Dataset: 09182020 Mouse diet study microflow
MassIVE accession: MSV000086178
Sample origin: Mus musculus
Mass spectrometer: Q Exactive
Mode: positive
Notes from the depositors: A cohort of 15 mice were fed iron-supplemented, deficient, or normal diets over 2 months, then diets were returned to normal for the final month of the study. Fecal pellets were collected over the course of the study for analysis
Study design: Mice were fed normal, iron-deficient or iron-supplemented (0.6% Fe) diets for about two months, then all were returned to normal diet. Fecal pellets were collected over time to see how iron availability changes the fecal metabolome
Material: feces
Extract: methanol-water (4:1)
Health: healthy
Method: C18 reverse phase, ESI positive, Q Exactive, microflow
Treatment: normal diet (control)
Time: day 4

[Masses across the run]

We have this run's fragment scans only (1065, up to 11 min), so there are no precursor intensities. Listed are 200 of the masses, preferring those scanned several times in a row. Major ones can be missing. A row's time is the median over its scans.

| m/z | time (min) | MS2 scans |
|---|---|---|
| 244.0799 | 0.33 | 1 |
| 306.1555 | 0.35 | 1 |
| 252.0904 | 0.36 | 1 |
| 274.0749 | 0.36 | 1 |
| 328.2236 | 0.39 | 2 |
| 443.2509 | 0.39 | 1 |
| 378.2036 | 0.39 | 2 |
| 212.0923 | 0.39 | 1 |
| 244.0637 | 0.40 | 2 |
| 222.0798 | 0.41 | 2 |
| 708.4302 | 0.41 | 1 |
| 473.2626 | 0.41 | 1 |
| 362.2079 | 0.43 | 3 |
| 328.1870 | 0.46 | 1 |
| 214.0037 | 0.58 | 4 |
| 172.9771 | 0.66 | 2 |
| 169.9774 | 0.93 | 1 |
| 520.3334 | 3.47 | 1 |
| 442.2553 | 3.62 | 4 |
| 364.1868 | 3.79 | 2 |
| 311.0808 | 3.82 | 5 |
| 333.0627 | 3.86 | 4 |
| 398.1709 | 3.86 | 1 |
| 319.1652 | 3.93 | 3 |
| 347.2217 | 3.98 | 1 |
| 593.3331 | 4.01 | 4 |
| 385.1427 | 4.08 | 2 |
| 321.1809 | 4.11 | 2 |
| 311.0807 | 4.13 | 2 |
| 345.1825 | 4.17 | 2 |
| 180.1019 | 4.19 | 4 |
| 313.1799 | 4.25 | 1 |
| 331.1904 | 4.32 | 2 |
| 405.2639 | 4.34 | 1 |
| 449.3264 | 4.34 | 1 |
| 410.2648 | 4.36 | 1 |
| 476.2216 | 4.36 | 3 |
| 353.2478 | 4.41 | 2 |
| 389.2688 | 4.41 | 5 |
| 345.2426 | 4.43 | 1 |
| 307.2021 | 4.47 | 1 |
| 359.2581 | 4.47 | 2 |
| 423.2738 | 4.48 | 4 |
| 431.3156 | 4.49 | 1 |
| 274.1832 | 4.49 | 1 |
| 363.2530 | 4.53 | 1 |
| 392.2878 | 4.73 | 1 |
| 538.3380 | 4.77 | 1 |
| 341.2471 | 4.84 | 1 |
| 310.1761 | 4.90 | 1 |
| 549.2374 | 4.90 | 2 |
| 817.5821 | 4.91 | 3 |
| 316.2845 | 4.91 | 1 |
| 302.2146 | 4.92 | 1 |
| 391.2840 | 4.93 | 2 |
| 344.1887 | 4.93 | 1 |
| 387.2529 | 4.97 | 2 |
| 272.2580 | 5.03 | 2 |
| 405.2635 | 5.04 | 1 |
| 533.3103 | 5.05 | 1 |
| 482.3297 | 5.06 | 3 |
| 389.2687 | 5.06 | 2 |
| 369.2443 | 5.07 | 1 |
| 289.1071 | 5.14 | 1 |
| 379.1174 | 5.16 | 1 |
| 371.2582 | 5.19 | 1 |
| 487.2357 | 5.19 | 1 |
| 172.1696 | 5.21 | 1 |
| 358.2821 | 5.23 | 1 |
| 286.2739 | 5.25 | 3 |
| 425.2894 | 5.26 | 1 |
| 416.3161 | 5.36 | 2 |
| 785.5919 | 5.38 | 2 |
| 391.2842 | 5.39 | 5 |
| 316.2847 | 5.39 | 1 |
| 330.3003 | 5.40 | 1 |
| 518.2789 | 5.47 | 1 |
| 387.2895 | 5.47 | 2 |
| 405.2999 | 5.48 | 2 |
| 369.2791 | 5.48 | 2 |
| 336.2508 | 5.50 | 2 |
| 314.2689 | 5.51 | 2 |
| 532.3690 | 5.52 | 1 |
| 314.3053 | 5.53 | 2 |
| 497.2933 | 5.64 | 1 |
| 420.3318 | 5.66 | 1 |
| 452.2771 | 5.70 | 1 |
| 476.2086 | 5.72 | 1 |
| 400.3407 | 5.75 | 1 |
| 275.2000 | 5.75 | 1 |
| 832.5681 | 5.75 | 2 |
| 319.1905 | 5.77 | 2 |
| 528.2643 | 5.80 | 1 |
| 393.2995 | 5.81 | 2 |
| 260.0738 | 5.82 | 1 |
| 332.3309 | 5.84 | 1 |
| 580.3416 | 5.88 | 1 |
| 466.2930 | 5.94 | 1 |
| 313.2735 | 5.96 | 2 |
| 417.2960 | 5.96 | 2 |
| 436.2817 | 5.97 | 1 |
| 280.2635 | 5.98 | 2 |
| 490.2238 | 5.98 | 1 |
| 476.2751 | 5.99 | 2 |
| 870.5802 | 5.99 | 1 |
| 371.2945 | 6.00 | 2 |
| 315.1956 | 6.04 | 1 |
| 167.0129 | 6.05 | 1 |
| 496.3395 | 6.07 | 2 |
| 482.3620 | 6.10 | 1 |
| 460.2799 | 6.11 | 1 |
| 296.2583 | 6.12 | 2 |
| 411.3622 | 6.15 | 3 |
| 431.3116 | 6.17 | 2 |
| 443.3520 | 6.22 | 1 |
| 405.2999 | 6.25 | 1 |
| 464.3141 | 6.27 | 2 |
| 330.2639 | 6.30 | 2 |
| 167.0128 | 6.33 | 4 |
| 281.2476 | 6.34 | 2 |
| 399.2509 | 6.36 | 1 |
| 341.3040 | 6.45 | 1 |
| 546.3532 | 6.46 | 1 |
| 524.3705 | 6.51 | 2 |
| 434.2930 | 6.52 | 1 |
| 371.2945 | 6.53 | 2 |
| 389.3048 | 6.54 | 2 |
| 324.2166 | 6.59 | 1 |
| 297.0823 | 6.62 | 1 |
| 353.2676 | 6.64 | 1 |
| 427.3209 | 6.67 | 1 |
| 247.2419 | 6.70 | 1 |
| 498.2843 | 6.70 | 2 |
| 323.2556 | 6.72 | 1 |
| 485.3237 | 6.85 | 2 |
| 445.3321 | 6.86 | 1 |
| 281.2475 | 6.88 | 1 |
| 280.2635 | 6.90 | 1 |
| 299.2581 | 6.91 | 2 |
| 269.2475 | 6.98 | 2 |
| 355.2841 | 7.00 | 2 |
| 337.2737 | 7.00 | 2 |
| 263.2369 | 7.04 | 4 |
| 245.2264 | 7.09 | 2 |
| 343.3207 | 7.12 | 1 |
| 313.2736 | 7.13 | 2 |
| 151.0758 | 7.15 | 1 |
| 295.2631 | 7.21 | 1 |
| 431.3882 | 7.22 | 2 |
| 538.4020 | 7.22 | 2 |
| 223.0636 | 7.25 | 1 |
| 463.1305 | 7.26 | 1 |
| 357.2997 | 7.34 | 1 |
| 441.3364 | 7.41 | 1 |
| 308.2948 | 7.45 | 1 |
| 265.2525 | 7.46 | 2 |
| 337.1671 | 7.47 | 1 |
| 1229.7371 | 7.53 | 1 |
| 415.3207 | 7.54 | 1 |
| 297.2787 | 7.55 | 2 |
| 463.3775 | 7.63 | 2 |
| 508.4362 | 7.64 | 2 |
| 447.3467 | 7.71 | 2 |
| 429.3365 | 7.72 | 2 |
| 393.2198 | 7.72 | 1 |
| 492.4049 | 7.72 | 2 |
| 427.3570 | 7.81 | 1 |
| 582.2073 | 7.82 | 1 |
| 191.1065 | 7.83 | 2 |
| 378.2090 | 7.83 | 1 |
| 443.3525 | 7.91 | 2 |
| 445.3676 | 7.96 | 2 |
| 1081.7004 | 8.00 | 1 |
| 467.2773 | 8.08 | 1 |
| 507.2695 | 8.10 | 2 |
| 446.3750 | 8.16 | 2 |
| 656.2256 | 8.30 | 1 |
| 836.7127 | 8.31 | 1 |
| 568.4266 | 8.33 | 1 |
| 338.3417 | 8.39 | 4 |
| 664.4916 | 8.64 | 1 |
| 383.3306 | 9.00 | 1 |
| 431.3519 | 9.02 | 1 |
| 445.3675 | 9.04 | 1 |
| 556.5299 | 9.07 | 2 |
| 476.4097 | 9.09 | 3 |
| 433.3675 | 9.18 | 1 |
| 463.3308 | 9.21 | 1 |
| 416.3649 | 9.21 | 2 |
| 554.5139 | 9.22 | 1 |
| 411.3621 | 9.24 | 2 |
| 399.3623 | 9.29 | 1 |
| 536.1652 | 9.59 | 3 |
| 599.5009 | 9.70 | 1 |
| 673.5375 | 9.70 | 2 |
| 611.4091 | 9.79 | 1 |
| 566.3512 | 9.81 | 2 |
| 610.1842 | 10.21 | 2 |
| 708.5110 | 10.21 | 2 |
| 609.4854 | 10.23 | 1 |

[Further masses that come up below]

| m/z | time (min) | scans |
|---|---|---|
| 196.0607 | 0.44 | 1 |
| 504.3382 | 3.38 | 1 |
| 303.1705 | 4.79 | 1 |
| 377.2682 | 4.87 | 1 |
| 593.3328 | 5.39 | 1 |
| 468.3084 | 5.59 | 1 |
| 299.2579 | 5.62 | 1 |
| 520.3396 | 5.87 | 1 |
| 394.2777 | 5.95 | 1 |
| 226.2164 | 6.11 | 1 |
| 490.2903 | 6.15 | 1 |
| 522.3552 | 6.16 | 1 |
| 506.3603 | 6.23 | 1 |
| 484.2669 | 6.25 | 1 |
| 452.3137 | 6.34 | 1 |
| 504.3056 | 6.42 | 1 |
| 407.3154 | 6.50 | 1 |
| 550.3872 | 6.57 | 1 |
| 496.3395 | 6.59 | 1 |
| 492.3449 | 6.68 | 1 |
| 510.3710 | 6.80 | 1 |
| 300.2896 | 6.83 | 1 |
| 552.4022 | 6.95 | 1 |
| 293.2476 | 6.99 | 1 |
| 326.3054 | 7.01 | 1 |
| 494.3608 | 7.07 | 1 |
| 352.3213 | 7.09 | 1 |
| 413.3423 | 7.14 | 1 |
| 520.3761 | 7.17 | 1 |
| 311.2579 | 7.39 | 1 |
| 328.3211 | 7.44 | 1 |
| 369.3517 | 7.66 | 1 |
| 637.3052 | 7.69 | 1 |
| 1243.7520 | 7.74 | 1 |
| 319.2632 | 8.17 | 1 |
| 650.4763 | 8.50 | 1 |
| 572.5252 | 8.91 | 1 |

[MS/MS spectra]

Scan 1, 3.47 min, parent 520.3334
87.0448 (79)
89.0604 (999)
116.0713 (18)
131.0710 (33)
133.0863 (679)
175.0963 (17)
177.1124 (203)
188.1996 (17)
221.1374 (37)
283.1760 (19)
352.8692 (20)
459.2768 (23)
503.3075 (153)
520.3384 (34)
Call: Neutral formula C22H46O12 ([M+NH4]+); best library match undecaethylene glycol, SMILES OCCOCCOCCOCCOCCOCCOCCOCCOCCOCCOCCO. Compound class: Organic oxygen compounds / Organooxygen compounds.
Fragment ions:
- 520.3384 C22H50NO12+ precursor
- 503.3075 C22H47O12+ loss of NH3
- 177.1124 C8H17O4+ (piece *CCOCCOCCOCCO)
- 175.0963 C8H15O4+
- 133.0863 C6H13O3+ (piece *CCOCCOCCO)
- 131.0710 C6H11O3+
- 89.0604 C4H9O2+ (piece *CCOCCO)
- 87.0448 C4H7O2+

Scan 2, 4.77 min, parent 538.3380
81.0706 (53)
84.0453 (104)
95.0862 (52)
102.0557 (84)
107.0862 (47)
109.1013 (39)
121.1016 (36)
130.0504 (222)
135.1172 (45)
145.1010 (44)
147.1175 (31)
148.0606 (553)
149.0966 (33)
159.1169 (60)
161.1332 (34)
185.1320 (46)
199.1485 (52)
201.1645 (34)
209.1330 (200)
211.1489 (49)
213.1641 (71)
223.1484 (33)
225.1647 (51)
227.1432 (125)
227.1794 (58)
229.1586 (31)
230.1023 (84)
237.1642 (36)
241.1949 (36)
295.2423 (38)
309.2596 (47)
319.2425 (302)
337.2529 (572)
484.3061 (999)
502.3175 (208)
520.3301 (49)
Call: [M+H]+ of Glu-CA (C29H47NO8); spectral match. CC(CCC(=O)NC(CCC(=O)O)C(=O)O)C1CCC2C3C(O)CC4CC(O)CCC4(C)C3CC(O)C12C.
Fragment ions:
- 502.3175 C29H44NO6+ loss of 2 H2O
- 484.3061 C29H42NO5+ loss of 3 H2O
- 295.2423 C22H31+
- 241.1949 C18H25+
- 237.1642 C18H21+
- 230.1023 C10H16NO5+ (piece *C(C)CCC(=O)NC(CCC(=O)O)C(=O)O)
- 229.1586 C16H21O+
- 227.1794 C17H23+
- 227.1432 C16H19O+
- 225.1647 C17H21+
- 223.1484 C17H19+
- 213.1641 C16H21+
- 211.1489 C16H19+
- 209.1330 C16H17+
- 201.1645 C15H21+
- 199.1485 C15H19+
- 185.1320 C14H17+
- 159.1169 C12H15+
- 148.0606 C5H10NO4+ (piece *NC(CCC(=O)O)C(=O)O)
- 147.1175 C11H15+
- 145.1010 C11H13+
- 135.1172 C10H15+
- 130.0504 C5H8NO3+
- 109.1013 C8H13+
- 107.0862 C8H11+
- 102.0557 C4H8NO2+
- 95.0862 C7H11+
- 84.0453 C4H6NO+
- 81.0706 C6H9+

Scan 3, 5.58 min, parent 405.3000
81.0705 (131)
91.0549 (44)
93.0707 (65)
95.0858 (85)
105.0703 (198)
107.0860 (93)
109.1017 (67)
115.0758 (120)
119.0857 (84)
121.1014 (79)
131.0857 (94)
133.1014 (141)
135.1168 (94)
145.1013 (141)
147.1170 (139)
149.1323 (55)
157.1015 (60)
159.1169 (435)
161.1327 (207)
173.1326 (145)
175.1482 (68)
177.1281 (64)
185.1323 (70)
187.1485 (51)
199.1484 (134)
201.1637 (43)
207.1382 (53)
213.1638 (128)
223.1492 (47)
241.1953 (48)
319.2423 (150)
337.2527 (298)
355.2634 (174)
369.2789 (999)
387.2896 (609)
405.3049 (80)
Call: [M+H]+ of C25H40O4; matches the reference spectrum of COC(=O)CCC(C)C1CCC2C3CC(=O)C4CC(O)CCC4(C)C3CCC12C. Compound class: Steroids and steroid derivatives.
Fragment ions:
- 405.3049 C25H41O4+ precursor
- 387.2896 C25H39O3+ loss of H2O
- 369.2789 C25H37O2+ loss of 2 H2O
- 355.2634 C24H35O2+
- 337.2527 C24H33O+
- 319.2423 C24H31+
- 213.1638 C16H21+
- 207.1382 C13H19O2+
- 201.1637 C15H21+
- 199.1484 C15H19+
- 187.1485 C14H19+
- 185.1323 C14H17+
- 177.1281 C12H17O+
- 175.1482 C13H19+
- 173.1326 C13H17+
- 161.1327 C12H17+
- 159.1169 C12H15+
- 157.1015 C12H13+
- 149.1323 C11H17+
- 147.1170 C11H15+
- 145.1013 C11H13+
- 135.1168 C10H15+
- 133.1014 C10H13+
- 131.0857 C10H11+
- 119.0857 C9H11+
- 115.0758 C6H11O2+ (piece *C(C)CCC(=O)OC)
- 109.1017 C8H13+
- 107.0860 C8H11+
- 105.0703 C8H9+
- 95.0858 C7H11+
- 93.0707 C7H9+
- 91.0549 C7H7+
- 81.0705 C6H9+

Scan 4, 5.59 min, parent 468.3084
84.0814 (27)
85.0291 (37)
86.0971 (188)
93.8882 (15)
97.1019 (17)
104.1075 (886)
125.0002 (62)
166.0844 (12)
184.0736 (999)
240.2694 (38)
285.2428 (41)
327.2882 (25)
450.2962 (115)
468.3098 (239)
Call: Level 3: LPC 14:0 | C22H46NO7P | [M+H]+.
Fragment ions:
- 468.3098 C22H47NO7P+ precursor
- 285.2428 C17H33O3+
- 184.0736 C5H15NO4P+
- 125.0002 C2H6O4P+
- 104.1075 C5H14NO+
- 86.0971 C5H12N+

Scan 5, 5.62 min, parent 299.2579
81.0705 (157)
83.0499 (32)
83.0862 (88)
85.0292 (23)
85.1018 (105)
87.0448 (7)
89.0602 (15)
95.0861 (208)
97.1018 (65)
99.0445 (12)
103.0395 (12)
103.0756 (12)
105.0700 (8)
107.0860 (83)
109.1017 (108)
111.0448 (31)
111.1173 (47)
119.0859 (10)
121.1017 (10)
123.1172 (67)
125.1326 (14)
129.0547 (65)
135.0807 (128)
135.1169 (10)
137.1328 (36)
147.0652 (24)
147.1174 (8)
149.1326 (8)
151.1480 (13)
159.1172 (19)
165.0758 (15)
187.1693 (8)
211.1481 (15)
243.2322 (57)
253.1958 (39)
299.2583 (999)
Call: Tentatively the lipid MG 15:0 (C18H36O4, [M+H-H2O]+). Confidence 0.55.
Fragment ions:
- 299.2583 C18H35O3+ precursor
- 243.2322 C15H31O2+ loss of C3H4O
- 159.1172 C12H15+
- 151.1480 C11H19+
- 149.1326 C11H17+
- 137.1328 C10H17+
- 135.1169 C10H15+
- 135.0807 C9H11O+
- 129.0547 C6H9O3+
- 125.1326 C9H17+
- 123.1172 C9H15+
- 119.0859 C9H11+
- 111.1173 C8H15+
- 111.0448 C6H7O2+
- 109.1017 C8H13+
- 107.0860 C8H11+
- 103.0756 C5H11O2+
- 103.0395 C4H7O3+
- 99.0445 C5H7O2+
- 97.1018 C7H13+
- 95.0861 C7H11+
- 85.1018 C6H13+
- 85.0292 C4H5O2+
- 83.0862 C6H11+
- 83.0499 C5H7O+
- 81.0705 C6H9+

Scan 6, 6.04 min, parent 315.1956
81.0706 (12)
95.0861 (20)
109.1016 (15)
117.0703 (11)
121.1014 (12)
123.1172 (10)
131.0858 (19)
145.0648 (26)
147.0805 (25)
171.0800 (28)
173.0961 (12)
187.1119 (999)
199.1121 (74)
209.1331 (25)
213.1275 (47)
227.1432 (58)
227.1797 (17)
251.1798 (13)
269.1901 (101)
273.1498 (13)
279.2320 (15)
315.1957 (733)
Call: [M+H]+ of 1,4a-dimethyl-9-oxo-7-propan-2-yl-3,4,10,10a-tetrahydro-2H-phenanthrene-1-carboxylic acid (C20H26O3); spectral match. CC(C)c1ccc2c(c1)C(=O)CC1C(C)(C(=O)O)CCCC21C. Class: Lipids and lipid-like molecules / Prenol lipids.
Fragment ions:
- 315.1957 C20H27O3+ precursor
- 273.1498 C17H21O3+ loss of C3H6
- 269.1901 C19H25O+ loss of CH2O2
- 251.1798 C19H23+ loss of CH2O2 + H2O
- 227.1797 C17H23+ loss of C3H4O3
- 227.1432 C16H19O+ loss of C4H8O2
- 213.1275 C15H17O+
- 209.1331 C16H17+
- 199.1121 C14H15O+
- 187.1119 C13H15O+
- 173.0961 C12H13O+
- 171.0800 C12H11O+
- 147.0805 C10H11O+
- 145.0648 C10H9O+
- 131.0858 C10H11+

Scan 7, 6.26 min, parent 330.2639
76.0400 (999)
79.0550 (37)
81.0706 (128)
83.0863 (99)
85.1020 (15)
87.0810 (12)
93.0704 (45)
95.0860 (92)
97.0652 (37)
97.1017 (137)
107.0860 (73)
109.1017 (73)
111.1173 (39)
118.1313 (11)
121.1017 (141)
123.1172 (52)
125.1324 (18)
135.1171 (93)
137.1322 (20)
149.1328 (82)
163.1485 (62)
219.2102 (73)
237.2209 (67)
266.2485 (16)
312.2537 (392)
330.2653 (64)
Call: Putatively 3-hydroxyhexadecanoyl glycine (C18H35NO4, [M+H]+): C(CCCCCC)CCCCCCC(O)CC(=O)NCC(=O)O Branching and double-bond position are not determined by this spectrum. Belongs to Organic acids and derivatives / Carboxylic acids and derivatives.
Fragment ions:
- 330.2653 C18H36NO4+ precursor
- 312.2537 C18H34NO3+ loss of H2O
- 266.2485 C17H32NO+ loss of CH2O2 + H2O
- 237.2209 C16H29O+ loss of C2H7NO3
- 219.2102 C16H27+
- 163.1485 C12H19+
- 149.1328 C11H17+
- 137.1322 C10H17+
- 135.1171 C10H15+
- 125.1324 C9H17+
- 123.1172 C9H15+
- 111.1173 C8H15+
- 109.1017 C8H13+
- 107.0860 C8H11+
- 97.1017 C7H13+
- 97.0652 C6H9O+
- 95.0860 C7H11+
- 93.0704 C7H9+
- 85.1020 C6H13+
- 83.0863 C6H11+
- 81.0706 C6H9+
- 79.0550 C6H7+
- 76.0400 C2H6NO2+

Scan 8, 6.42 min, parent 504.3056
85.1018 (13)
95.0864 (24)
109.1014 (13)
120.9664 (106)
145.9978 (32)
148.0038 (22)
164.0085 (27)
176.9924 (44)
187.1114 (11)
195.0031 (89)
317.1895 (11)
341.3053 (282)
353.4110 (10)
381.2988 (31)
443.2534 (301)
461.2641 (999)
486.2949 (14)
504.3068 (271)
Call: Lipid LPE 18:0 (C23H48NO7P, [M+Na]+), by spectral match. Belongs to lysophosphatidylethanolamine.
Fragment ions:
- 504.3068 C23H48NNaO7P+ precursor
- 461.2641 C21H43NaO7P+ loss of C2H5N
- 443.2534 C21H41NaO6P+ loss of C2H7NO
- 381.2988 C21H42NaO4+
- 341.3053 C21H41O3+
- 195.0031 C3H9NaO6P+
- 176.9924 C3H7NaO5P+
- 164.0085 C2H8NNaO4P+
- 145.9978 C2H6NNaO3P+

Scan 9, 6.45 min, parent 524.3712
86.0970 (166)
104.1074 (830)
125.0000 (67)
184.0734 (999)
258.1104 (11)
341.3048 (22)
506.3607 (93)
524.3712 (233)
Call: Lipid: LPC 18:0 (C26H54NO7P, [M+H]+).
Fragment ions:
- 524.3712 C26H55NO7P+ precursor
- 506.3607 C26H53NO6P+ loss of H2O
- 184.0734 C5H15NO4P+
- 125.0000 C2H6O4P+
- 104.1074 C5H14NO+
- 86.0970 C5H12N+

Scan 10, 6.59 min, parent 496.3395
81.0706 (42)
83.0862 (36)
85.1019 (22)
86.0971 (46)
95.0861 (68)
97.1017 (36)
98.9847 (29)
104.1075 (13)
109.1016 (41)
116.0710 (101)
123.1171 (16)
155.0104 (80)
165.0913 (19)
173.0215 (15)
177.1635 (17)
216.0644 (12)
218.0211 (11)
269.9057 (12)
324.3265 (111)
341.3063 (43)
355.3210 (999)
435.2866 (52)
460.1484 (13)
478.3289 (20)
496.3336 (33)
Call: LPE 19:0, C24H50NO7P, [M+H]+; lysophosphatidylethanolamine by its class-specific fragments.
Fragment ions:
- 355.3210 C22H43O3+
- 341.3063 C21H41O3+
- 324.3265 C21H42NO+
- 155.0104 C3H8O5P+
- 116.0710 C5H10NO2+
- 109.1016 C8H13+
- 95.0861 C7H11+
- 81.0706 C6H9+

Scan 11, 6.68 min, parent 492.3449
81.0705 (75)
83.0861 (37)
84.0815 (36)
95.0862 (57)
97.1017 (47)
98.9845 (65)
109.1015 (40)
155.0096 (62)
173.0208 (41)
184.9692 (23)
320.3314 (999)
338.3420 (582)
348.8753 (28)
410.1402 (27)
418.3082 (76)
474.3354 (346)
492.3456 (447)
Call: [M+H]+ of LPE O-20:2, C25H50NO6P. Confidence 0.93.
Fragment ions:
- 492.3456 C25H51NO6P+ precursor
- 474.3354 C25H49NO5P+ loss of H2O
- 418.3082 C22H45NO4P+ loss of C3H6O2
- 338.3420 C22H44NO+
- 320.3314 C22H42N+
- 173.0208 C3H10O6P+
- 98.9845 H4O4P+
- 97.1017 C7H13+
- 95.0862 C7H11+
- 81.0705 C6H9+

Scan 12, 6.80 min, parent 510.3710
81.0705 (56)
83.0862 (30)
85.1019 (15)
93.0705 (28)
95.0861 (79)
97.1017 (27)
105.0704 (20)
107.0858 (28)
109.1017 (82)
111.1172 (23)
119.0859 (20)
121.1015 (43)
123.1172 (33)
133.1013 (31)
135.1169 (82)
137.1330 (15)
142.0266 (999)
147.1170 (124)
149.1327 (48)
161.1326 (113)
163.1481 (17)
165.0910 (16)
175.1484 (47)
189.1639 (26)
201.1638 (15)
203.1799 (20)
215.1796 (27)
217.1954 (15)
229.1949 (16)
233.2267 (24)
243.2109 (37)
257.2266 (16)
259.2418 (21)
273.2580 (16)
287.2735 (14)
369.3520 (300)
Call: [M+H]+ of C29H52NO4P; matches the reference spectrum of C1CC2C3CC=C4CC(OP(=O)(O)OCCN)CCC4(C)C3CCC2(C)C1C(C)CCCC(C)C.
Fragment ions:
- 369.3520 C27H45+ (piece *C1CCC2(C)C(=CCC3C2CCC2(C)C(C(C)CCCC(C)C)CCC32)C1)
- 287.2735 C21H35+
- 273.2580 C20H33+
- 259.2418 C19H31+
- 257.2266 C19H29+
- 243.2109 C18H27+
- 233.2267 C17H29+
- 229.1949 C17H25+
- 217.1954 C16H25+
- 215.1796 C16H23+
- 203.1799 C15H23+
- 201.1638 C15H21+
- 189.1639 C14H21+
- 175.1484 C13H19+
- 163.1481 C12H19+
- 161.1326 C12H17+
- 149.1327 C11H17+
- 147.1170 C11H15+
- 142.0266 C2H9NO4P+
- 137.1330 C10H17+
- 135.1169 C10H15+
- 133.1013 C10H13+
- 123.1172 C9H15+
- 119.0859 C9H11+
- 111.1172 C8H15+
- 109.1017 C8H13+
- 107.0858 C8H11+
- 105.0704 C8H9+
- 97.1017 C7H13+
- 95.0861 C7H11+
- 93.0705 C7H9+
- 83.0862 C6H11+
- 81.0705 C6H9+

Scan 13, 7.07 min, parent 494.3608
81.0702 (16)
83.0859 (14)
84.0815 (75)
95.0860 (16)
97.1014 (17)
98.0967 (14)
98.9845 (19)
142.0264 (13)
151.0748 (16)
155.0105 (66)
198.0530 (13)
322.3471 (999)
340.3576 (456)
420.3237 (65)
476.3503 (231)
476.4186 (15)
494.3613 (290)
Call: Lipid LPE O-20:1 (C25H52NO6P, [M+H]+), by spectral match. (ether lysophosphatidylethanolamine).
Fragment ions:
- 494.3613 C25H53NO6P+ precursor
- 340.3576 C22H46NO+
- 322.3471 C22H44N+
- 155.0105 C3H8O5P+
- 151.0748 C9H11O2+
- 84.0815 C5H10N+

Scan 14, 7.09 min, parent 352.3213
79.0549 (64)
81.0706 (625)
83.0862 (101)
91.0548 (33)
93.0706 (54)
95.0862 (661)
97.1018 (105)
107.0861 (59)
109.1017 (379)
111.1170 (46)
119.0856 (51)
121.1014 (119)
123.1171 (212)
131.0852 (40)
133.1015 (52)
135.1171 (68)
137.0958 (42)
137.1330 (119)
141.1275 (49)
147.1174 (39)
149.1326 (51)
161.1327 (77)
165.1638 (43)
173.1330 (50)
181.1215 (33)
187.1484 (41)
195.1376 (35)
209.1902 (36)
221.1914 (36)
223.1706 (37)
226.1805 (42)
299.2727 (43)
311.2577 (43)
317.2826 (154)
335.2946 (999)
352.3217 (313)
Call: Tentatively the lipid FA 22:3 (C22H38O2, [M+NH4]+). Confidence 0.55.
Fragment ions:
- 352.3217 C22H42NO2+ precursor
- 335.2946 C22H39O2+ loss of NH3
- 226.1805 C13H24NO2+
- 187.1484 C14H19+
- 173.1330 C13H17+
- 165.1638 C12H21+
- 161.1327 C12H17+
- 149.1326 C11H17+
- 141.1275 C9H17O+
- 137.1330 C10H17+
- 137.0958 C9H13O+
- 135.1171 C10H15+
- 133.1015 C10H13+
- 123.1171 C9H15+
- 119.0856 C9H11+
- 111.1170 C8H15+
- 109.1017 C8H13+
- 107.0861 C8H11+
- 97.1018 C7H13+
- 95.0862 C7H11+
- 93.0706 C7H9+
- 83.0862 C6H11+
- 81.0706 C6H9+
- 79.0549 C6H7+

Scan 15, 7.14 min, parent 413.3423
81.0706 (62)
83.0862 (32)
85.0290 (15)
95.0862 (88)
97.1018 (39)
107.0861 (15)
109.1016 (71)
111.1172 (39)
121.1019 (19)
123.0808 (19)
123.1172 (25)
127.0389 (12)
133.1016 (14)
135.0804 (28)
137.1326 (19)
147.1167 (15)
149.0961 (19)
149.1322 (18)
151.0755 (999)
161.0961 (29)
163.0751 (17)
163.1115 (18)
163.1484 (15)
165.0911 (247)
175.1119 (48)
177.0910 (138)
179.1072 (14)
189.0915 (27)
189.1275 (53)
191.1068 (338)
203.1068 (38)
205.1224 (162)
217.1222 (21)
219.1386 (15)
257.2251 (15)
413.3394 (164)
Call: [M+H]+ of C28H44O2; a weak lead is CC(C)=CCCC(C)CCCC(C)=CCCC1(C)CCc2cc(O)c(C)c(C)c2O1 or something close to it. Confidence 0.52. Likely class: Prenol lipids.
Chance of each structure for C28H44O2 [M+H]+:
- CC(C)=CCCC(C)CCCC(C)=CCCC1(C)CCc2cc(O)c(C)c(C)c2O1, p=37%
- CC(=CCCC1(C)CCc2c(C)c(O)cc(C)c2O1)CCC=C(C)CCCC(C)C, p=20%
- C=CC(C(C)CCC=C(C)CCCC(C)C)C1(C)CCc2c(C)c(O)cc(C)c2O1, p=3%
- something else, p=40%
Fragment ions:
- 413.3394 C28H45O2+ precursor
- 205.1224 C13H17O2+
- 191.1068 C12H15O2+
- 189.1275 C13H17O+
- 177.0910 C11H13O2+
- 175.1119 C12H15O+
- 165.0911 C10H13O2+
- 151.0755 C9H11O2+
- 109.1016 C8H13+
- 95.0862 C7H11+
- 81.0706 C6H9+

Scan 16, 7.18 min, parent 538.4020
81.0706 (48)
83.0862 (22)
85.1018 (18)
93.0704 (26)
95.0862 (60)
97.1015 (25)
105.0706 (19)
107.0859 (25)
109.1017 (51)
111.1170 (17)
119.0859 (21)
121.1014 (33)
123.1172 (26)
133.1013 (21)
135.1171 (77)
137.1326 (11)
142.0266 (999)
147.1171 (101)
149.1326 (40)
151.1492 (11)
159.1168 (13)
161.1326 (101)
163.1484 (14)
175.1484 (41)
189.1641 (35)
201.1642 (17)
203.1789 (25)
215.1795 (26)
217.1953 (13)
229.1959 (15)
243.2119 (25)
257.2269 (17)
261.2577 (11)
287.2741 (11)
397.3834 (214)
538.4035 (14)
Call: Level 2: C31H56NO4P | [M+H]+ | CCC(CCC(C)C1CCC2C3CC=C4CC(OP(=O)(O)OCCN)CCC4(C)C3CCC12C)C(C)C.
Fragment ions:
- 538.4035 C31H57NO4P+ precursor
- 397.3834 C29H49+
- 287.2741 C21H35+
- 257.2269 C19H29+
- 243.2119 C18H27+
- 229.1959 C17H25+
- 215.1795 C16H23+
- 203.1789 C15H23+
- 201.1642 C15H21+
- 189.1641 C14H21+
- 175.1484 C13H19+
- 161.1326 C12H17+
- 159.1168 C12H15+
- 149.1326 C11H17+
- 147.1171 C11H15+
- 142.0266 C2H9NO4P+
- 137.1326 C10H17+
- 135.1171 C10H15+
- 133.1013 C10H13+
- 123.1172 C9H15+
- 119.0859 C9H11+
- 109.1017 C8H13+
- 107.0859 C8H11+
- 105.0706 C8H9+
- 97.1015 C7H13+
- 95.0862 C7H11+
- 93.0704 C7H9+
- 85.1018 C6H13+ (piece *C(CC)C(C)C)
- 83.0862 C6H11+
- 81.0706 C6H9+

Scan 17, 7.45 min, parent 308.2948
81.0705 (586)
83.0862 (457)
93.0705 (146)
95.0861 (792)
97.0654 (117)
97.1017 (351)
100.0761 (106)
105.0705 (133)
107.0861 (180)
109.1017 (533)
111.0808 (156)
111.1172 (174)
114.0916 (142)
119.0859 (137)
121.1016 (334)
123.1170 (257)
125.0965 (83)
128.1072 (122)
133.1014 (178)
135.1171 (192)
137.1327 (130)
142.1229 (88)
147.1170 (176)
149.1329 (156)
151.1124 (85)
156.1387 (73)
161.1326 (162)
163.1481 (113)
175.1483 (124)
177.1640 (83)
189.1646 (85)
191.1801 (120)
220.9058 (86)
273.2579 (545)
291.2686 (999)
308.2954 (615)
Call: Tentatively the lipid FA 20:2 amide (C20H37NO, [M+H]+). Confidence 0.50.
Fragment ions:
- 308.2954 C20H38NO+ precursor
- 291.2686 C20H35O+ loss of NH3
- 273.2579 C20H33+ loss of H2O + NH3
- 191.1801 C14H23+
- 177.1640 C13H21+
- 163.1481 C12H19+
- 161.1326 C12H17+
- 156.1387 C9H18NO+
- 151.1124 C10H15O+
- 149.1329 C11H17+
- 147.1170 C11H15+
- 142.1229 C8H16NO+
- 137.1327 C10H17+
- 135.1171 C10H15+
- 133.1014 C10H13+
- 128.1072 C7H14NO+
- 125.0965 C8H13O+
- 123.1170 C9H15+
- 119.0859 C9H11+
- 114.0916 C6H12NO+
- 111.1172 C8H15+
- 111.0808 C7H11O+
- 109.1017 C8H13+
- 107.0861 C8H11+
- 105.0705 C8H9+
- 100.0761 C5H10NO+
- 97.1017 C7H13+
- 97.0654 C6H9O+
- 95.0861 C7H11+
- 93.0705 C7H9+
- 83.0862 C6H11+
- 81.0705 C6H9+

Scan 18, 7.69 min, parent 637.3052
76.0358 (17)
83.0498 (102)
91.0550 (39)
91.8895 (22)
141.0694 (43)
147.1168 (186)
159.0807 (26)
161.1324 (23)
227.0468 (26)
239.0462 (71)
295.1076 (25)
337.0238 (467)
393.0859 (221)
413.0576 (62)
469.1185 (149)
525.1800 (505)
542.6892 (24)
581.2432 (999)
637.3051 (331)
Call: [M+H]+ of C33H50O8P2; best candidate, uncertain: CC(C)(C)c1ccc(OP2(=O)OCC3(CO2)COP(=O)(Oc2ccc(C(C)(C)C)cc2C(C)(C)C)OC3)c(C(C)(C)C)c1. Confidence 0.65. Likely class: Organic phosphoric acids and derivatives.
Chance of each structure for C33H50O8P2 [M+H]+:
- CC(C)(C)c1ccc(OP2(=O)OCC3(CO2)COP(=O)(Oc2ccc(C(C)(C)C)cc2C(C)(C)C)OC3)c(C(C)(C)C)c1, p=65%
- something else, p=35%
Fragment ions:
- 637.3051 C33H51O8P2+ precursor
- 581.2432 C29H43O8P2+ loss of C4H8
- 525.1800 C25H35O8P2+
- 469.1185 C21H27O8P2+
- 393.0859 C15H23O8P2+
- 337.0238 C11H15O8P2+
- 147.1168 C11H15+
- 141.0694 C11H9+
- 83.0498 C5H7O+

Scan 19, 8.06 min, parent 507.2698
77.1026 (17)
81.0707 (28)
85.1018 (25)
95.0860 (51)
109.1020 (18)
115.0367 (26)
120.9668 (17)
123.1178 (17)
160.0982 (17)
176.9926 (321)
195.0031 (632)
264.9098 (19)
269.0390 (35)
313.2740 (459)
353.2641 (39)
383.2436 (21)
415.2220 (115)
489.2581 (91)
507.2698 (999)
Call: [M+Na]+ of LPG 16:0, C22H45O9P. Confidence 0.93.
Fragment ions:
- 507.2698 C22H45NaO9P+ precursor
- 415.2220 C19H37NaO6P+ loss of C3H8O3
- 313.2740 C19H37O3+
- 195.0031 C3H9NaO6P+
- 176.9926 C3H7NaO5P+
- 115.0367 C3H8NaO3+
- 95.0860 C7H11+
- 85.1018 C6H13+
- 81.0707 C6H9+

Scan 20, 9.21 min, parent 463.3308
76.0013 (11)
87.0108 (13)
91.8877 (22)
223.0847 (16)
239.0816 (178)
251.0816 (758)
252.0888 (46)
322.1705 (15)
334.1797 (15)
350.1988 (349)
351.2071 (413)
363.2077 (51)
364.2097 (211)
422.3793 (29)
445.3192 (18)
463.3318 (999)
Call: [M+H]+ of C30H42N2O2; a weak lead is 1,4-bis(octylamino)anthracene-9,10-dione, CCCCCCCCNc1ccc(NCCCCCCCC)c2c1C(=O)c1ccccc1C2=O or something close to it. Confidence 0.53. Likely class: Anthracenes.
Chance of each structure for C30H42N2O2 [M+H]+:
- 1,4-bis(octylamino)anthracene-9,10-dione, CCCCCCCCNc1ccc(NCCCCCCCC)c2c1C(=O)c1ccccc1C2=O, p=26%
- 1,4-bis(2-ethylhexylamino)anthracene-9,10-dione, CCCCC(CC)CNc1ccc(NCC(CC)CCCC)c2c1C(=O)c1ccccc1C2=O, p=26%
- something else, p=48%
Fragment ions:
- 463.3318 C30H43N2O2+ precursor
- 363.2077 C23H27N2O2+
- 351.2071 C22H27N2O2+
- 350.1988 C22H26N2O2+•
- 251.0816 C15H11N2O2+
- 239.0816 C14H11N2O2+

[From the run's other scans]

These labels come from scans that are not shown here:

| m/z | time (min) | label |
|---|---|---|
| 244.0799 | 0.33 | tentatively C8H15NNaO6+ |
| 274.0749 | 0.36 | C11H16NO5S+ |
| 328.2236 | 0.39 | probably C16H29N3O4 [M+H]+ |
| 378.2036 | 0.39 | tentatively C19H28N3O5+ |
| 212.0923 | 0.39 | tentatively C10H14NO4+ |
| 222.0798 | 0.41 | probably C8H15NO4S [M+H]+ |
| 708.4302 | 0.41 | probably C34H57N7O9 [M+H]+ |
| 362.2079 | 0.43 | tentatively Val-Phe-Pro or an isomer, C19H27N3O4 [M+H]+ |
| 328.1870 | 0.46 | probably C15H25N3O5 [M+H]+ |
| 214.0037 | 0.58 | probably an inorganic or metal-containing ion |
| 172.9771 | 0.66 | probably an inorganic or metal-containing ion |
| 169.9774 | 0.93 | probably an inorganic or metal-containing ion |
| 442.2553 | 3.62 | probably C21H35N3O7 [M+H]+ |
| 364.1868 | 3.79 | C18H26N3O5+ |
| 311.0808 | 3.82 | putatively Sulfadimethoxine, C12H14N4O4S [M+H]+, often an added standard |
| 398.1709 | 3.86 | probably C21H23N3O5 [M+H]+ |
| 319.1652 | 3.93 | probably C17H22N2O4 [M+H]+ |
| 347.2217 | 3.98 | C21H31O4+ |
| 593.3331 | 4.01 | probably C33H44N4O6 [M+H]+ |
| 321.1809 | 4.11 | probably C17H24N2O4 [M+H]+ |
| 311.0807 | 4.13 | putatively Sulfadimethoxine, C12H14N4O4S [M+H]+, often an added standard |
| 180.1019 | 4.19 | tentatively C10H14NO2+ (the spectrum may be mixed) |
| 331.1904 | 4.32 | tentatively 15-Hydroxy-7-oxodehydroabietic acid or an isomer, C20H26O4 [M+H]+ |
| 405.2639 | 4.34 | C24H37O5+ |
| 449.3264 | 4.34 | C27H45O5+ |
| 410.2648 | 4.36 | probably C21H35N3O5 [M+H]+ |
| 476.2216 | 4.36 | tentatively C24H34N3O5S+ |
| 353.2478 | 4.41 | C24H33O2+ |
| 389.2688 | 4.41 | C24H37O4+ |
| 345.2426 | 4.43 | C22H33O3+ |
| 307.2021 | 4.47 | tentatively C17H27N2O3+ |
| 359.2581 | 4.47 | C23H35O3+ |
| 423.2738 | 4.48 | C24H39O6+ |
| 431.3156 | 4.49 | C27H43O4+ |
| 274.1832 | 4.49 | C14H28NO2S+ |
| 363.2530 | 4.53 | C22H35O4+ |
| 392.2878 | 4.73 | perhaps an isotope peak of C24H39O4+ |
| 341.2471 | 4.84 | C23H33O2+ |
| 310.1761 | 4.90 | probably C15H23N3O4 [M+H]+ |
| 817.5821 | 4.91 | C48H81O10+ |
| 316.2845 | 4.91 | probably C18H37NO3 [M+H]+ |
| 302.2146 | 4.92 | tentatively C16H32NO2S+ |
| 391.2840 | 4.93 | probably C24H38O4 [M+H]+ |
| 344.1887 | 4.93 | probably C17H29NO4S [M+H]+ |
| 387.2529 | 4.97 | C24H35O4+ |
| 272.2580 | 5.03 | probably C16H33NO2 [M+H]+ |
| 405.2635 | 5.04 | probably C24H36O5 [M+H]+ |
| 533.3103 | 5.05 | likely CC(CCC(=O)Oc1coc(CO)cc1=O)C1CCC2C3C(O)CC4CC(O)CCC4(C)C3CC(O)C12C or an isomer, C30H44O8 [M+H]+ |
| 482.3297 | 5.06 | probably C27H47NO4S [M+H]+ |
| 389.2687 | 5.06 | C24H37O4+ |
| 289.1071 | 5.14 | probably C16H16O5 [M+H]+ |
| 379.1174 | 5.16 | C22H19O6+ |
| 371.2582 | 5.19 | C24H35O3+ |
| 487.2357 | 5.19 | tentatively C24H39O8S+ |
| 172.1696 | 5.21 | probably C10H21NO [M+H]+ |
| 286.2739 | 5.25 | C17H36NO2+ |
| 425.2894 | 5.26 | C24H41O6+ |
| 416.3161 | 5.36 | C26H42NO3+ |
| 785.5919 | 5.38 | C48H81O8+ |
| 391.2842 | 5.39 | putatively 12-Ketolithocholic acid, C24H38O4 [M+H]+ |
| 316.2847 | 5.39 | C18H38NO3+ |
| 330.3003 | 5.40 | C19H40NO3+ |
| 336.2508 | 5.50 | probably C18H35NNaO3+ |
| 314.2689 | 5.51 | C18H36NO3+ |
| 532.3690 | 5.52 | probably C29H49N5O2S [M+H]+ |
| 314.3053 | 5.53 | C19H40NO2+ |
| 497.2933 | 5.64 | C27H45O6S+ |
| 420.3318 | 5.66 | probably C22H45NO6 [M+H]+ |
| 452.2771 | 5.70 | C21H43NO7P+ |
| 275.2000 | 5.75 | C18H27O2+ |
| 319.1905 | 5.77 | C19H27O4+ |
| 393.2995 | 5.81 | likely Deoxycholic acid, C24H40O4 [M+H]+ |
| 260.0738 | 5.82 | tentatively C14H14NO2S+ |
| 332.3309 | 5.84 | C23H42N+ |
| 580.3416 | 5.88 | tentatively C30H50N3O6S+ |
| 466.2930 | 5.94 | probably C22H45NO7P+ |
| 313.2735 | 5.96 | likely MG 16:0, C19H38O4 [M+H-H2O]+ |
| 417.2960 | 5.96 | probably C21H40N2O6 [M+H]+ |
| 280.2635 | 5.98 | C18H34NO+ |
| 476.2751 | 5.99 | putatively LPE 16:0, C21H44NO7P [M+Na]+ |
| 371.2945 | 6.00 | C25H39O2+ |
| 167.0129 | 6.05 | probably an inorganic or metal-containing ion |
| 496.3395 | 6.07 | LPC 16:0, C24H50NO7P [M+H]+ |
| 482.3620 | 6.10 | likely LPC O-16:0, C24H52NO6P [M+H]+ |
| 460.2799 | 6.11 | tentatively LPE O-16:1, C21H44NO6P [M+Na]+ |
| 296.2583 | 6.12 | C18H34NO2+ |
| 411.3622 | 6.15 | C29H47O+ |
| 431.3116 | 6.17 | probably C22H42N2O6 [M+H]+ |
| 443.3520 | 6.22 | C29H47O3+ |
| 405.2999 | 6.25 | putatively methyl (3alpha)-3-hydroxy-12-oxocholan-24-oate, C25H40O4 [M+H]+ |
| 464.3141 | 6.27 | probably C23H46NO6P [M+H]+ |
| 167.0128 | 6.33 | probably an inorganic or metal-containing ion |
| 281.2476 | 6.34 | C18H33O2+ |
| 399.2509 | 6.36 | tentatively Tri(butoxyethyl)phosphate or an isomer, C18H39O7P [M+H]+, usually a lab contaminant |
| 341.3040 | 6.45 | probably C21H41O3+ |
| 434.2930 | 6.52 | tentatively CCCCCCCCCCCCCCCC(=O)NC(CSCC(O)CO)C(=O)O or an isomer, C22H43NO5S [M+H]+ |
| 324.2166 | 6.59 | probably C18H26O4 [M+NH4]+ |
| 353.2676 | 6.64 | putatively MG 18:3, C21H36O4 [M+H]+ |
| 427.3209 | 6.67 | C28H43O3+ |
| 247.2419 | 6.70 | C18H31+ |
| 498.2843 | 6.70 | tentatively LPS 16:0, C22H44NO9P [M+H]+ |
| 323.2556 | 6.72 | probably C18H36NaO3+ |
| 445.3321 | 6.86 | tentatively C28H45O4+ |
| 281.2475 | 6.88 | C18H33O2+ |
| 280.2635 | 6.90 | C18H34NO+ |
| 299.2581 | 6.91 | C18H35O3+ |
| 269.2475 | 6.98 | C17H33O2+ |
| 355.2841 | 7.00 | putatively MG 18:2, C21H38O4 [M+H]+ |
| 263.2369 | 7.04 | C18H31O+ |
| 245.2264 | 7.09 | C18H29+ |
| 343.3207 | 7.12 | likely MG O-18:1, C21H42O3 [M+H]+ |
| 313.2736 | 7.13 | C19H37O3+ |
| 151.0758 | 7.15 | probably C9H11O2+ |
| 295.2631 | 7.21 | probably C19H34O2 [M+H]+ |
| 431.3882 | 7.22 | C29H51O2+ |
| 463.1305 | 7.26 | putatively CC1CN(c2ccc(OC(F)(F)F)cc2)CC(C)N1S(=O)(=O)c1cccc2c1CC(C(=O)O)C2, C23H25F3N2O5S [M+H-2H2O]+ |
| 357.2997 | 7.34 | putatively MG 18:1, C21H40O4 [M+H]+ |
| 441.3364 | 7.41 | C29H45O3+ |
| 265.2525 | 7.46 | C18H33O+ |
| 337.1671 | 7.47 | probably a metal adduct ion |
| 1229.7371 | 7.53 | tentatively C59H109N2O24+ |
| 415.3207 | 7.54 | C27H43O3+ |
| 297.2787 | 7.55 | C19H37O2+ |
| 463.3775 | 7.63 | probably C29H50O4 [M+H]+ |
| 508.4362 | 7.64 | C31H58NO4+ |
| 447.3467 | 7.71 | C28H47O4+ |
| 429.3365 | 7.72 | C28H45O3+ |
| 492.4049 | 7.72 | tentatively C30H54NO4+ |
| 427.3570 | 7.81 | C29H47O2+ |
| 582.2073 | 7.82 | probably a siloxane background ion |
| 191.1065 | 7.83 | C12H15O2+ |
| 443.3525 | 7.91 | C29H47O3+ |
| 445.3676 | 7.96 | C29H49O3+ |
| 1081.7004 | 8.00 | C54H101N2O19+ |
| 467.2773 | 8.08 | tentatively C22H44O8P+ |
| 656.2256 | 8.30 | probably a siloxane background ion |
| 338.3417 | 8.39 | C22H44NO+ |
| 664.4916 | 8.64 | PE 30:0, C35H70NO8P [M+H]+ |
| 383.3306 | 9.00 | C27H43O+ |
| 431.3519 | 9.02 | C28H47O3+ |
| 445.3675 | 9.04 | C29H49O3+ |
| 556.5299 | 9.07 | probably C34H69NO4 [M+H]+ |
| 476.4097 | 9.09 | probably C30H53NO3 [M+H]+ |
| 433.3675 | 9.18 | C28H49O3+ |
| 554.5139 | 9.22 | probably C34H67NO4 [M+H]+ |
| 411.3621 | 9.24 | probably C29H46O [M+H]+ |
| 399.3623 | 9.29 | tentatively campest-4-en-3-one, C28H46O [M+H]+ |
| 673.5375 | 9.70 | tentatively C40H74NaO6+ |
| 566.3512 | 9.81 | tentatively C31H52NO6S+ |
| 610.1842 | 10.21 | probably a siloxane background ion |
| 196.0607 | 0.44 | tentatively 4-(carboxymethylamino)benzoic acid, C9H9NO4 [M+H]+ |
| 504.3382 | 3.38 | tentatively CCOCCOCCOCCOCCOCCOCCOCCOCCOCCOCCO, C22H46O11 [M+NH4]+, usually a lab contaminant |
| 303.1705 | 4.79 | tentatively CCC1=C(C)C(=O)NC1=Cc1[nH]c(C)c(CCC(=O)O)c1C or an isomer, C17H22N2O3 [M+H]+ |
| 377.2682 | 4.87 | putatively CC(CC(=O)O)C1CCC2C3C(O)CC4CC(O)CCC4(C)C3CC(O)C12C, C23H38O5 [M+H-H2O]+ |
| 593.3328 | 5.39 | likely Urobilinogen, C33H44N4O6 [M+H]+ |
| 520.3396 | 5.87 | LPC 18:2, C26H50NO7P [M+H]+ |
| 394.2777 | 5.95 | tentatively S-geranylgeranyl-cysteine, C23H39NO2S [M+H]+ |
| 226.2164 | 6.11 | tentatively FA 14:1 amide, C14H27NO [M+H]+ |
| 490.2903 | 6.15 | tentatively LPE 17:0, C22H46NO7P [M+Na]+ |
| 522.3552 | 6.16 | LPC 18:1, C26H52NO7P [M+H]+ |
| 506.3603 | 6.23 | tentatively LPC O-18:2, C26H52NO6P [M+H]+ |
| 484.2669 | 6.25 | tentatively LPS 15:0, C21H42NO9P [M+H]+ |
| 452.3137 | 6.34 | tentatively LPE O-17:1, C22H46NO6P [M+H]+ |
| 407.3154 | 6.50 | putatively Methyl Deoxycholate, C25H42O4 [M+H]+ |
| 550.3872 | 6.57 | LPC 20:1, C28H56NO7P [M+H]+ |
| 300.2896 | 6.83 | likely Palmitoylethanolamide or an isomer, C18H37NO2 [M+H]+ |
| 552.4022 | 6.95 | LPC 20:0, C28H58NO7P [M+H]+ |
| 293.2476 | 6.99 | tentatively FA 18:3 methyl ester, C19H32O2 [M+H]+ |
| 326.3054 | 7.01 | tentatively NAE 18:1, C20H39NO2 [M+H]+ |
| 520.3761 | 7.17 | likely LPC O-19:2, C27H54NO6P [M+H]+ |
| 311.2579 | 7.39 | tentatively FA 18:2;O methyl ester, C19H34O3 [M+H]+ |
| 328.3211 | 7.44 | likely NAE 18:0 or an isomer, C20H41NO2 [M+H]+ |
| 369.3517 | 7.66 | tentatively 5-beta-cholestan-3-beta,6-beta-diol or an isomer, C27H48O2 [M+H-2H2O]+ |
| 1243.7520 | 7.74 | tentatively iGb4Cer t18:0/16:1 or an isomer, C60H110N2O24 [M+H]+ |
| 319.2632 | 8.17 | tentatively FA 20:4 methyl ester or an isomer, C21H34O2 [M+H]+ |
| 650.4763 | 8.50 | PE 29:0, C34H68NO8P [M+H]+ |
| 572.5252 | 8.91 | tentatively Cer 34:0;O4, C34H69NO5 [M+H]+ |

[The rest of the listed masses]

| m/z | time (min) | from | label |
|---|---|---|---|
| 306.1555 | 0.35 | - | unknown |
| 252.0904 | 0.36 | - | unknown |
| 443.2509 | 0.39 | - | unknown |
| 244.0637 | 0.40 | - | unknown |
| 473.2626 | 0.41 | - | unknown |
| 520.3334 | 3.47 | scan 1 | putatively undecaethylene glycol, C22H46O12 [M+NH4]+, usually a lab contaminant |
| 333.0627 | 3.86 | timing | probably [M+Na]+ of the molecule that gives 311.0808 (putatively Sulfadimethoxine), often an added standard |
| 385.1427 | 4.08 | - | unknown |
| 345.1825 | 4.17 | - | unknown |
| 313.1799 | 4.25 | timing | probably [M+H-H2O]+ of the molecule that gives 331.1904 (tentatively 15-Hydroxy-7-oxodehydroabietic acid or an isomer) |
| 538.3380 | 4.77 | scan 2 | putatively Glu-CA, C29H47NO8 [M+H]+ |
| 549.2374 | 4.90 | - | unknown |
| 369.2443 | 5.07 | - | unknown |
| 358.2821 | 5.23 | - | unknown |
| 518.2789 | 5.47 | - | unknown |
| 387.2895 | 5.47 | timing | probably [M+H-H2O]+ of the molecule that gives 405.2999 (C25H40O4) |
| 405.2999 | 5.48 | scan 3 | putatively COC(=O)CCC(C)C1CCC2C3CC(=O)C4CC(O)CCC4(C)C3CCC12C, C25H40O4 [M+H]+ |
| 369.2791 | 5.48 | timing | probably [M+H-2H2O]+ of the molecule that gives 405.2999 (C25H40O4) |
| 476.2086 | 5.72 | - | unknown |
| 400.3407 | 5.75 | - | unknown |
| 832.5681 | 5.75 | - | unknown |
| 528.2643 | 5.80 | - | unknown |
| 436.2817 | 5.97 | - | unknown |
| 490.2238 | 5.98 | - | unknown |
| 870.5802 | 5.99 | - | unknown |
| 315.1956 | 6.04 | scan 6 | putatively 1,4a-dimethyl-9-oxo-7-propan-2-yl-3,4,10,10a-tetrahydro-2H-phenanthrene-1-carboxylic acid, C20H26O3 [M+H]+ |
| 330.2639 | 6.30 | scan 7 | putatively 3-hydroxyhexadecanoyl glycine or an isomer, C18H35NO4 [M+H]+ |
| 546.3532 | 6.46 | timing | probably [M+Na]+ of the molecule that gives 524.3705 (LPC 18:0) |
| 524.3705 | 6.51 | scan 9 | LPC 18:0, C26H54NO7P [M+H]+ |
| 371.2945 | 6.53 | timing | probably [M+H-2H2O]+ of the molecule that gives 407.3154 (putatively Methyl Deoxycholate) |
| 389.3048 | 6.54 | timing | probably [M+H-H2O]+ of the molecule that gives 407.3154 (putatively Methyl Deoxycholate) |
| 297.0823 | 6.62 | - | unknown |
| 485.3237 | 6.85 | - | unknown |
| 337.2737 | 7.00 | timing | probably [M+H-H2O]+ of the molecule that gives 355.2841 (putatively MG 18:2) |
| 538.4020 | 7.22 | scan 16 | putatively CCC(CCC(C)C1CCC2C3CC=C4CC(OP(=O)(O)OCCN)CCC4(C)C3CCC12C)C(C)C, C31H56NO4P [M+H]+ |
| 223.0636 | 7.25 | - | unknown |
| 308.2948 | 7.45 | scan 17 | tentatively FA 20:2 amide, C20H37NO [M+H]+ |
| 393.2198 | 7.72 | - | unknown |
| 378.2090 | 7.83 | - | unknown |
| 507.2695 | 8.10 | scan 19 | LPG 16:0, C22H45O9P [M+Na]+ |
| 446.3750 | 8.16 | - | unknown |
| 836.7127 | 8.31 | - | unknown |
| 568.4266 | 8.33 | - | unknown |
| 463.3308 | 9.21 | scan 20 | tentatively 1,4-bis(octylamino)anthracene-9,10-dione or an isomer, C30H42N2O2 [M+H]+, usually a lab contaminant |
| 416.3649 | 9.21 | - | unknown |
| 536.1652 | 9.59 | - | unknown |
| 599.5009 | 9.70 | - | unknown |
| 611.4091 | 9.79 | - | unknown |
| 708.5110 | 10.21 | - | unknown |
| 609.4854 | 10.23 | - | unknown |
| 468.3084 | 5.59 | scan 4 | LPC 14:0, C22H46NO7P [M+H]+ |
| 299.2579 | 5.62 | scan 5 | tentatively MG 15:0, C18H36O4 [M+H-H2O]+ |
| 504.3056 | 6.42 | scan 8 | putatively LPE 18:0, C23H48NO7P [M+Na]+ |
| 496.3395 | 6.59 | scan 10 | LPE 19:0, C24H50NO7P [M+H]+ |
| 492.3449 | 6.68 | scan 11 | LPE O-20:2, C25H50NO6P [M+H]+ |
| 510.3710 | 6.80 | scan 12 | putatively CC(C)CCCC(C)C1CCC2C3CC=C4CC(OP(=O)(O)OCCN)CCC4(C)C3CCC12C, C29H52NO4P [M+H]+ |
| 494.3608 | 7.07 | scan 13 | putatively LPE O-20:1, C25H52NO6P [M+H]+ |
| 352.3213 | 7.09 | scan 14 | tentatively FA 22:3, C22H38O2 [M+NH4]+ |
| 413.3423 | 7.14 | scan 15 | tentatively CC(C)=CCCC(C)CCCC(C)=CCCC1(C)CCc2cc(O)c(C)c(C)c2O1 or an isomer, C28H44O2 [M+H]+ |
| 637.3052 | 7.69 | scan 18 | tentatively CC(C)(C)c1ccc(OP2(=O)OCC3(CO2)COP(=O)(Oc2ccc(C(C)(C)C)cc2C(C)(C)C)OC3)c(C(C)(C)C)c1, C33H50O8P2 [M+H]+, usually a lab contaminant |

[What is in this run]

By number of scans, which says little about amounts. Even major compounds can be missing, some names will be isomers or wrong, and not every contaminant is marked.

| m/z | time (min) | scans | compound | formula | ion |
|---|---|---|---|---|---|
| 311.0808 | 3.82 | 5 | putatively Sulfadimethoxine, often an added standard | C12H14N4O4S | [M+H]+ |
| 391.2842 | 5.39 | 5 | putatively 12-Ketolithocholic acid | C24H38O4 | [M+H]+ |
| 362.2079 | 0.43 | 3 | tentatively Val-Phe-Pro or an isomer | C19H27N3O4 | [M+H]+ |
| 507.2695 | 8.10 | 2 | LPG 16:0 | C22H45O9P | [M+Na]+ |
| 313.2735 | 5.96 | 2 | likely MG 16:0 | C19H38O4 | [M+H-H2O]+ |
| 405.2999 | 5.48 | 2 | putatively COC(=O)CCC(C)C1CCC2C3CC(=O)C4CC(O)CCC4(C)C3CCC12C | C25H40O4 | [M+H]+ |
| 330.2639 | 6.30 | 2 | putatively 3-hydroxyhexadecanoyl glycine or an isomer | C18H35NO4 | [M+H]+ |
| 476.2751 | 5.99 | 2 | putatively LPE 16:0 | C21H44NO7P | [M+Na]+ |
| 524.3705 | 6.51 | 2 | LPC 18:0 | C26H54NO7P | [M+H]+ |
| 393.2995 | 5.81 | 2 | likely Deoxycholic acid | C24H40O4 | [M+H]+ |
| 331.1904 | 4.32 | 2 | tentatively 15-Hydroxy-7-oxodehydroabietic acid or an isomer | C20H26O4 | [M+H]+ |
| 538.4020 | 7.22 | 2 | putatively CCC(CCC(C)C1CCC2C3CC=C4CC(OP(=O)(O)OCCN)CCC4(C)C3CCC12C)C(C)C | C31H56NO4P | [M+H]+ |
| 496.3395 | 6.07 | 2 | LPC 16:0 | C24H50NO7P | [M+H]+ |
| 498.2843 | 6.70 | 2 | tentatively LPS 16:0 | C22H44NO9P | [M+H]+ |
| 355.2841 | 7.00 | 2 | putatively MG 18:2 | C21H38O4 | [M+H]+ |
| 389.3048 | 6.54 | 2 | putatively Methyl Deoxycholate | C25H42O4 | probably [M+H-H2O]+ |
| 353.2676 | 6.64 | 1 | putatively MG 18:3 | C21H36O4 | [M+H]+ |
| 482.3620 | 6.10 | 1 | likely LPC O-16:0 | C24H52NO6P | [M+H]+ |
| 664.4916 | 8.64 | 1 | PE 30:0 | C35H70NO8P | [M+H]+ |
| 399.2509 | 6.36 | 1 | tentatively Tri(butoxyethyl)phosphate or an isomer, usually a lab contaminant | C18H39O7P | [M+H]+ |
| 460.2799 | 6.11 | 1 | tentatively LPE O-16:1 | C21H44NO6P | [M+Na]+ |
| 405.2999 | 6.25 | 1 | putatively methyl (3alpha)-3-hydroxy-12-oxocholan-24-oate | C25H40O4 | [M+H]+ |
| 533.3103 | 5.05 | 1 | likely CC(CCC(=O)Oc1coc(CO)cc1=O)C1CCC2C3C(O)CC4CC(O)CCC4(C)C3CC(O)C12C or an isomer | C30H44O8 | [M+H]+ |
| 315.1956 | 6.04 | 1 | putatively 1,4a-dimethyl-9-oxo-7-propan-2-yl-3,4,10,10a-tetrahydro-2H-phenanthrene-1-carboxylic acid | C20H26O3 | [M+H]+ |
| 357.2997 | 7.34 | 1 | putatively MG 18:1 | C21H40O4 | [M+H]+ |
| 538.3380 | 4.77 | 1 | putatively Glu-CA | C29H47NO8 | [M+H]+ |
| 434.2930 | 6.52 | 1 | tentatively CCCCCCCCCCCCCCCC(=O)NC(CSCC(O)CO)C(=O)O or an isomer | C22H43NO5S | [M+H]+ |
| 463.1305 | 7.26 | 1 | putatively CC1CN(c2ccc(OC(F)(F)F)cc2)CC(C)N1S(=O)(=O)c1cccc2c1CC(C(=O)O)C2 | C23H25F3N2O5S | [M+H-2H2O]+ |
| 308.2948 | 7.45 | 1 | tentatively FA 20:2 amide | C20H37NO | [M+H]+ |
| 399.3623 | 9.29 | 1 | tentatively campest-4-en-3-one | C28H46O | [M+H]+ |
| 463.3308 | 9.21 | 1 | tentatively 1,4-bis(octylamino)anthracene-9,10-dione or an isomer, usually a lab contaminant | C30H42N2O2 | [M+H]+ |
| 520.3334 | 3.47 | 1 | putatively undecaethylene glycol, usually a lab contaminant | C22H46O12 | [M+NH4]+ |
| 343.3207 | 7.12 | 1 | likely MG O-18:1 | C21H42O3 | [M+H]+ |
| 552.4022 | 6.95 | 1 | LPC 20:0 | C28H58NO7P | [M+H]+ |
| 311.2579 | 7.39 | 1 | tentatively FA 18:2;O methyl ester | C19H34O3 | [M+H]+ |
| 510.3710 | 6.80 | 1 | putatively CC(C)CCCC(C)C1CCC2C3CC=C4CC(OP(=O)(O)OCCN)CCC4(C)C3CCC12C | C29H52NO4P | [M+H]+ |
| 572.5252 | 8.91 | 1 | tentatively Cer 34:0;O4 | C34H69NO5 | [M+H]+ |
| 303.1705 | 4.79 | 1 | tentatively CCC1=C(C)C(=O)NC1=Cc1[nH]c(C)c(CCC(=O)O)c1C or an isomer | C17H22N2O3 | [M+H]+ |
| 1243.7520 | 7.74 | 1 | tentatively iGb4Cer t18:0/16:1 or an isomer | C60H110N2O24 | [M+H]+ |
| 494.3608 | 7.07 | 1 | putatively LPE O-20:1 | C25H52NO6P | [M+H]+ |
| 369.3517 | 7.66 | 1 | tentatively 5-beta-cholestan-3-beta,6-beta-diol or an isomer | C27H48O2 | [M+H-2H2O]+ |
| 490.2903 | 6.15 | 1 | tentatively LPE 17:0 | C22H46NO7P | [M+Na]+ |
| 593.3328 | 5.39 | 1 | likely Urobilinogen | C33H44N4O6 | [M+H]+ |
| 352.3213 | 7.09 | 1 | tentatively FA 22:3 | C22H38O2 | [M+NH4]+ |
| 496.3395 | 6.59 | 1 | LPE 19:0 | C24H50NO7P | [M+H]+ |
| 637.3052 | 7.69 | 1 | tentatively CC(C)(C)c1ccc(OP2(=O)OCC3(CO2)COP(=O)(Oc2ccc(C(C)(C)C)cc2C(C)(C)C)OC3)c(C(C)(C)C)c1, usually a lab contaminant | C33H50O8P2 | [M+H]+ |
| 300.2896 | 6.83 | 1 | likely Palmitoylethanolamide or an isomer | C18H37NO2 | [M+H]+ |
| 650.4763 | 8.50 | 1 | PE 29:0 | C34H68NO8P | [M+H]+ |
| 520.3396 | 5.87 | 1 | LPC 18:2 | C26H50NO7P | [M+H]+ |
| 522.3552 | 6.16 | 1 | LPC 18:1 | C26H52NO7P | [M+H]+ |
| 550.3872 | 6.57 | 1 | LPC 20:1 | C28H56NO7P | [M+H]+ |
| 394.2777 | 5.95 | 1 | tentatively S-geranylgeranyl-cysteine | C23H39NO2S | [M+H]+ |
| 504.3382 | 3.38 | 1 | tentatively CCOCCOCCOCCOCCOCCOCCOCCOCCOCCOCCO, usually a lab contaminant | C22H46O11 | [M+NH4]+ |
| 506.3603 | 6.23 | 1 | tentatively LPC O-18:2 | C26H52NO6P | [M+H]+ |
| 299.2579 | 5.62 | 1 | tentatively MG 15:0 | C18H36O4 | [M+H-H2O]+ |
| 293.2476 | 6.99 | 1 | tentatively FA 18:3 methyl ester | C19H32O2 | [M+H]+ |
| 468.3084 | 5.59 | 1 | LPC 14:0 | C22H46NO7P | [M+H]+ |
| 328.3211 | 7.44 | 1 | likely NAE 18:0 or an isomer | C20H41NO2 | [M+H]+ |
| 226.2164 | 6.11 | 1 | tentatively FA 14:1 amide | C14H27NO | [M+H]+ |
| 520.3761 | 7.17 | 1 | likely LPC O-19:2 | C27H54NO6P | [M+H]+ |
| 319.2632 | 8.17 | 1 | tentatively FA 20:4 methyl ester or an isomer | C21H34O2 | [M+H]+ |
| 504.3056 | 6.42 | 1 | putatively LPE 18:0 | C23H48NO7P | [M+Na]+ |
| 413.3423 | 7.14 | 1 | tentatively CC(C)=CCCC(C)CCCC(C)=CCCC1(C)CCc2cc(O)c(C)c(C)c2O1 or an isomer | C28H44O2 | [M+H]+ |
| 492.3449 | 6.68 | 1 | LPE O-20:2 | C25H50NO6P | [M+H]+ |
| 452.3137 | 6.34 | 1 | tentatively LPE O-17:1 | C22H46NO6P | [M+H]+ |
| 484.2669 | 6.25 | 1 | tentatively LPS 15:0 | C21H42NO9P | [M+H]+ |
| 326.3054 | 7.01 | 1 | tentatively NAE 18:1 | C20H39NO2 | [M+H]+ |
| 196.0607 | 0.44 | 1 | tentatively 4-(carboxymethylamino)benzoic acid | C9H9NO4 | [M+H]+ |
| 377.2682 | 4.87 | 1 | putatively CC(CC(=O)O)C1CCC2C3C(O)CC4CC(O)CCC4(C)C3CC(O)C12C | C23H38O5 | [M+H-H2O]+ |